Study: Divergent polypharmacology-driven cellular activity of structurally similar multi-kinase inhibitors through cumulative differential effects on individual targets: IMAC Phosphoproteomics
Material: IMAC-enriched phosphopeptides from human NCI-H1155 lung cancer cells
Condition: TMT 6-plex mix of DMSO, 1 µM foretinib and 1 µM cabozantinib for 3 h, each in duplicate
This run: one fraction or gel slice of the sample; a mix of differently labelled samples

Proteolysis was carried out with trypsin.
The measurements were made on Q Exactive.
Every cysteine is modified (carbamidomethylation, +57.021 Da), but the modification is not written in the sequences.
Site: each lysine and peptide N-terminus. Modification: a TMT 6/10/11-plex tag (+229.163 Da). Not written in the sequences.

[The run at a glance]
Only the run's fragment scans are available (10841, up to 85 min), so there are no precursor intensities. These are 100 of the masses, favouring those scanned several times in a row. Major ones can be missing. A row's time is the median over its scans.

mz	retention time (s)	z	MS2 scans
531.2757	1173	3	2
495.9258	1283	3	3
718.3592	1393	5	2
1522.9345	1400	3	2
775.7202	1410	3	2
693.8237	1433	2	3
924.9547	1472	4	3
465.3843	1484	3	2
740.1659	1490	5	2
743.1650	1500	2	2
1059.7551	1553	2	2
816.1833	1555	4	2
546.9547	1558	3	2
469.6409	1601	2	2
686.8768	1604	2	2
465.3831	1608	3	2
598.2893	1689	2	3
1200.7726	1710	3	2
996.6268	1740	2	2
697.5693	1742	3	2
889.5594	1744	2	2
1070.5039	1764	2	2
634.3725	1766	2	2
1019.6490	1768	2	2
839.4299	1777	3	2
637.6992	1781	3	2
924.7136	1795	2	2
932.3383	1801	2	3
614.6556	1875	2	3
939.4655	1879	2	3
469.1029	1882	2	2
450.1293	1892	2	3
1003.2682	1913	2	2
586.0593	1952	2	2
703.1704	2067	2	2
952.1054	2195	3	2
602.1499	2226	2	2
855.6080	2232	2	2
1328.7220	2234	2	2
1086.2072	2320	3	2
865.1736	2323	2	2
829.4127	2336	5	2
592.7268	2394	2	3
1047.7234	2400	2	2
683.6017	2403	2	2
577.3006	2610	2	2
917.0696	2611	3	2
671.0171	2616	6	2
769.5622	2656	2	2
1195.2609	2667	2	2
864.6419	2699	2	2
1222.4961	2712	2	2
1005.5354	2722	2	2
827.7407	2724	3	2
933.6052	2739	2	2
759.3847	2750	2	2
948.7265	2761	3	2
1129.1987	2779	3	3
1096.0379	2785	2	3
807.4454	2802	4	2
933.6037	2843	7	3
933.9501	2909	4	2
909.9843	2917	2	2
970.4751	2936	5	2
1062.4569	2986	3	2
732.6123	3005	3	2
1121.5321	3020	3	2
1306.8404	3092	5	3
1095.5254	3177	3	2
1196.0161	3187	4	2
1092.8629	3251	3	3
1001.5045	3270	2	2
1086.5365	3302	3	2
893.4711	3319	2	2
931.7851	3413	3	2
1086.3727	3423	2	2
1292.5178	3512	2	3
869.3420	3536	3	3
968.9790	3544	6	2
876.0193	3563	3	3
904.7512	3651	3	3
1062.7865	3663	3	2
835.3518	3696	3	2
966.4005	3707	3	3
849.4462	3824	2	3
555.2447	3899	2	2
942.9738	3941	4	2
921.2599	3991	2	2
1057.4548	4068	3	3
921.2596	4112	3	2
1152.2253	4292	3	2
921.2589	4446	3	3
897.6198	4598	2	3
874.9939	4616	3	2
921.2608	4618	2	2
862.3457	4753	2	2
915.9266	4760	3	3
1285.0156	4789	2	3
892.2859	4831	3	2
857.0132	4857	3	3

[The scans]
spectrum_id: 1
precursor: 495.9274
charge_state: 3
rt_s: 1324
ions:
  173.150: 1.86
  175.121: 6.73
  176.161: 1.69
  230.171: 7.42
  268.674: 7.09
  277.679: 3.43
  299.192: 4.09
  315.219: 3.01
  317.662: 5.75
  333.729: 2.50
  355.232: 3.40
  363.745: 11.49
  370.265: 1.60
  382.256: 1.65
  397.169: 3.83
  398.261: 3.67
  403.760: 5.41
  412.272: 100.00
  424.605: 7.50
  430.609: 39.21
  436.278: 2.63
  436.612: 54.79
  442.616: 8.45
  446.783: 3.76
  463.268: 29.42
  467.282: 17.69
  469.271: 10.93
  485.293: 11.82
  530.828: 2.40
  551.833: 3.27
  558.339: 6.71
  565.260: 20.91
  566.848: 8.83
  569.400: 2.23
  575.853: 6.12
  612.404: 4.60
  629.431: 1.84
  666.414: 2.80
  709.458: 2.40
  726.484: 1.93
What it could be:
1) S(ph)VS(ph)PPPKR: 0.99
Protein: Serine/arginine-rich splicing factor 6 (SRSF6, Q13247)
Explained peaks: 175.121 y1, 230.171 whole tag, 315.219 y3²⁺, 355.232 y4-NH3²⁺, 363.745 y4²⁺, 397.169 b1, 398.261 b2-H3PO4, 403.760 y5-NH3²⁺, 412.272 y5²⁺, 446.783 y6-H3PO4²⁺, 463.268 parent-H3PO4³⁺, 565.260 b3-H3PO4, 612.404 y3-NH3, 629.431 y3, 709.458 y4-NH3, 726.484 y4

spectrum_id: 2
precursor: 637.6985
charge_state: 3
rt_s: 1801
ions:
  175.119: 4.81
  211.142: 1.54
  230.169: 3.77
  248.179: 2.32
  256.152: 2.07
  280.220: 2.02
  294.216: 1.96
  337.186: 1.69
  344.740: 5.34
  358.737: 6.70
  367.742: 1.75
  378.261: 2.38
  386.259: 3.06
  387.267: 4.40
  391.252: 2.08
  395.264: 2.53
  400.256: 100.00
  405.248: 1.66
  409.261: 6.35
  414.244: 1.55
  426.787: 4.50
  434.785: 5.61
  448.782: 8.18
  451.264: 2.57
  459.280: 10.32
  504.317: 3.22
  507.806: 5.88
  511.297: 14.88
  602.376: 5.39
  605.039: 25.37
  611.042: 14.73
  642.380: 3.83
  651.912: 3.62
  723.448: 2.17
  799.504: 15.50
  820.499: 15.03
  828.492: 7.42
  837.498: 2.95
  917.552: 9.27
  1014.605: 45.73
What it could be:
1) KET(ph)PPPLVPPAAR: 0.99
Protein: Methylosome protein WDR77 (WDR77, Q9BQA1)
Explained peaks: 175.119 y1, 211.142 PL internal, 230.169 whole tag, 256.152 y5²⁺, 294.216 b1²⁺, 337.186 PPAA internal, 358.737 b2²⁺, 400.256 b3-H3PO4²⁺, 405.248 PPPL internal, 414.244 y4, 448.782 b4-H3PO4²⁺, 459.280 y9²⁺, 504.317 PPPLV internal, 507.806 y10²⁺, 511.297 y5, 602.376 b7-H3PO4²⁺, 605.039 parent-H3PO4³⁺, 651.912 b8-H3PO4²⁺, 723.448 y7, 799.504 b3-H3PO4, 820.499 y8, 917.552 y9, 1014.605 y10

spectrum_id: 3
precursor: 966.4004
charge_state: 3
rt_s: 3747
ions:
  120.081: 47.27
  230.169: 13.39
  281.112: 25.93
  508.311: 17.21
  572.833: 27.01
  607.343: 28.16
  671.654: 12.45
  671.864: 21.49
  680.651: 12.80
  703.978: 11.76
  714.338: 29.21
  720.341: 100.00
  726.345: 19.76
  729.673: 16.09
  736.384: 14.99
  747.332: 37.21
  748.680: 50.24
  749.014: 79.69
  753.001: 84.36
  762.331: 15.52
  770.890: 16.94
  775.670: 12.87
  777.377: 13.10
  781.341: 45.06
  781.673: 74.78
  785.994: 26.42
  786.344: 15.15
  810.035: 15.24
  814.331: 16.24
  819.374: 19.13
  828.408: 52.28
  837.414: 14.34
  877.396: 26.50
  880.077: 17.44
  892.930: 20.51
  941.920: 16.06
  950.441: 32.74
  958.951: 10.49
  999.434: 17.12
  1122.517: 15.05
What it could be:
1) VEAKEES(ph)EES(ph)DEDM(ox)GFGLFD: 0.90
Protein: Putative ribosomal protein uL10-like (RPLP0P6, Q8NHW5) (or a close relative)
Explained peaks: 120.081 immonium F, 230.169 whole tag, 281.112 y2, 508.311 b5²⁺, 572.833 b6²⁺, 607.343 b7-H3PO4²⁺, 671.864 b8-H3PO4²⁺, 736.384 b9-H3PO4²⁺, 877.396 b11-H3PO4²⁺, 941.920 b12-H3PO4²⁺, 999.434 b13-H3PO4²⁺

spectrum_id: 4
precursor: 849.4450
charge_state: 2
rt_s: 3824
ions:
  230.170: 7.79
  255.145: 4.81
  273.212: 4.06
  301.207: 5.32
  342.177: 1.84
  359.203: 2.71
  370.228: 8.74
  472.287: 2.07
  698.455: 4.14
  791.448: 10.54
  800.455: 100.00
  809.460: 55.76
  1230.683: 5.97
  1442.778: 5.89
What it could be:
1) AS(ph)GQAFELILSPR: 0.90
Protein: Stathmin (STMN1, P16949)
Explained peaks: 230.170 whole tag, 255.145 y2-NH3, 273.212 a1, 301.207 b1, 342.177 y3-NH3, 359.203 y3, 370.228 b2-H3PO4, 472.287 y4, 698.455 y6, 800.455 parent-H3PO4²⁺, 1230.683 y11

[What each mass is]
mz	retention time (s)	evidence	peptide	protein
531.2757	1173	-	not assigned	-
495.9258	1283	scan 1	S(ph)VS(ph)PPPKR	SRSF6
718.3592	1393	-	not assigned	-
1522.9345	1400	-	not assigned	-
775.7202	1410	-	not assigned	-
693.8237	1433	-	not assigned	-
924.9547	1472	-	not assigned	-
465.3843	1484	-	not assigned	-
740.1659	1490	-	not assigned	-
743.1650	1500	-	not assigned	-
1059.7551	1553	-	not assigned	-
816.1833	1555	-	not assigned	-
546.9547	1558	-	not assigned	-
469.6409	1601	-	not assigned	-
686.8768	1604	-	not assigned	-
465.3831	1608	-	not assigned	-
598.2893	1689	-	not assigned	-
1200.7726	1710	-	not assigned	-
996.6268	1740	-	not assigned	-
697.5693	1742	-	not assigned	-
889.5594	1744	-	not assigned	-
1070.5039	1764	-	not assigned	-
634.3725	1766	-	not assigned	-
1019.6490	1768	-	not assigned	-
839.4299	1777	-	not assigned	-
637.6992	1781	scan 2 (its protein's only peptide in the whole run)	KET(ph)PPPLVPPAAR	WDR77 (rests on one peptide)
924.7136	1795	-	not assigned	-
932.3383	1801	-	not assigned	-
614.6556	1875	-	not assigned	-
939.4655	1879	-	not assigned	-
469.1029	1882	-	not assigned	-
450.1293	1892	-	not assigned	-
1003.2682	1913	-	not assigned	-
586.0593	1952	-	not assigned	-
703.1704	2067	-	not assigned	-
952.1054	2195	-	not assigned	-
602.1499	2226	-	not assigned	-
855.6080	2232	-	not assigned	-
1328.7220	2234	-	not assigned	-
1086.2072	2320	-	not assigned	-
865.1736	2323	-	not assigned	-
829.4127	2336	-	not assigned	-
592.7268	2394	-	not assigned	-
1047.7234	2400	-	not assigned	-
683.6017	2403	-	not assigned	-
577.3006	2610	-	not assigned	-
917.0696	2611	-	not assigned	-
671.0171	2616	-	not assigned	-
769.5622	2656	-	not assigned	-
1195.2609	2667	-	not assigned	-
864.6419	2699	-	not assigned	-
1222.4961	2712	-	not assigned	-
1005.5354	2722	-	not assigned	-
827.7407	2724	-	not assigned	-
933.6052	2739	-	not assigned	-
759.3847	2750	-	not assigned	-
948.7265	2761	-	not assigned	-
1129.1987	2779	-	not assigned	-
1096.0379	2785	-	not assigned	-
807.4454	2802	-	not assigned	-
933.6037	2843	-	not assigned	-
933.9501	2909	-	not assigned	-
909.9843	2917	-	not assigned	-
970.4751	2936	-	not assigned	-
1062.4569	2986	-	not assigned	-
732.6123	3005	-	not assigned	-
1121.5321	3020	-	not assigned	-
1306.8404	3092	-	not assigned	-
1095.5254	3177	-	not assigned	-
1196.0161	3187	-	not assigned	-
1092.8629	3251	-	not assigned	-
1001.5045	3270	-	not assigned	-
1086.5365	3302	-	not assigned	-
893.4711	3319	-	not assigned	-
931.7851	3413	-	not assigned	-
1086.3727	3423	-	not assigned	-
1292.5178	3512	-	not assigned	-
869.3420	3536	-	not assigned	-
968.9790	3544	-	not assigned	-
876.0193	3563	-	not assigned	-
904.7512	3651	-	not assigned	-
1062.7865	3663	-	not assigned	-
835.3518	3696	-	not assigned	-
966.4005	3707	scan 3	VEAKEES(ph)EES(ph)DEDM(ox)GFGLFD	RPLP0P6 (or a close relative)
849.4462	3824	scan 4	AS(ph)GQAFELILSPR	STMN1
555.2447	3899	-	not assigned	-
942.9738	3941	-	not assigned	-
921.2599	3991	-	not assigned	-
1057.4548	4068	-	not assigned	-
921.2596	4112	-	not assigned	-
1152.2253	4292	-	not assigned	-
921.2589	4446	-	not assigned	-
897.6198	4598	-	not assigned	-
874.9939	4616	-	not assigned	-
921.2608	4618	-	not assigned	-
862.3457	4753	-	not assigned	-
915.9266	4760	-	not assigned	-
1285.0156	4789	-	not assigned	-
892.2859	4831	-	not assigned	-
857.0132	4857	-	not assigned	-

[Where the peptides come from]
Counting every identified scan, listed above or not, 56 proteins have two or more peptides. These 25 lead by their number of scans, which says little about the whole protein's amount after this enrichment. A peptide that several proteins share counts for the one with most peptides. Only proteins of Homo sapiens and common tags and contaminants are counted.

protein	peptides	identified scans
Serine/arginine repetitive matrix protein 2 (SRRM2, Q9UQ35)	9	9
Large ribosomal subunit protein P2 (RPLP2, P05387)	2	9
Heat shock protein HSP 90-beta (HSP90AB1, P08238)	5	7
Actin, cytoplasmic 1 (ACTB, P60709)	4	7
Putative ribosomal protein uL10-like (RPLP0P6, Q8NHW5) (or a close relative)	2	7
Heat shock protein HSP 90-alpha (HSP90AA1, P07900)	4	5
Serine/threonine-protein phosphatase 2A catalytic subunit beta isoform (PPP2CB, P62714)	4	5
Serine/arginine repetitive matrix protein 1 (SRRM1, Q8IYB3)	4	4
Microtubule-associated protein 1B (MAP1B, P46821)	4	4
DNA replication licensing factor MCM2 (MCM2, P49736)	2	4
Endoplasmin (HSP90B1, P14625)	2	4
Serine/arginine-rich splicing factor 6 (SRSF6, Q13247)	2	4
60 kDa heat shock protein, mitochondrial (HSPD1, P10809)	2	4
E3 ubiquitin-protein ligase TRIP12 (TRIP12, Q14669)	3	3
Nucleolin (NCL, P19338)	3	3
Ubiquitin-like modifier-activating enzyme 1 (UBA1, P22314)	3	3
Endoplasmic reticulum chaperone BiP (HSPA5, P11021)	3	3
Zinc finger and BTB domain-containing protein 21 (ZBTB21, Q9ULJ3)	3	3
Tubulin beta-4B chain (TUBB4B, P68371) (or a close relative)	2	3
Negative elongation factor E (NELFE, P18615)	2	3
Hepatoma-derived growth factor (HDGF, P51858)	2	3
Large ribosomal subunit protein uL23 (RPL23A, P62750)	2	3
Stathmin (STMN1, P16949)	2	3
ATP-dependent RNA helicase DHX15 (DHX15, O43143)	2	2
N-alpha-acetyltransferase 15, NatA auxiliary subunit (NAA15, Q9BXJ9)	2	2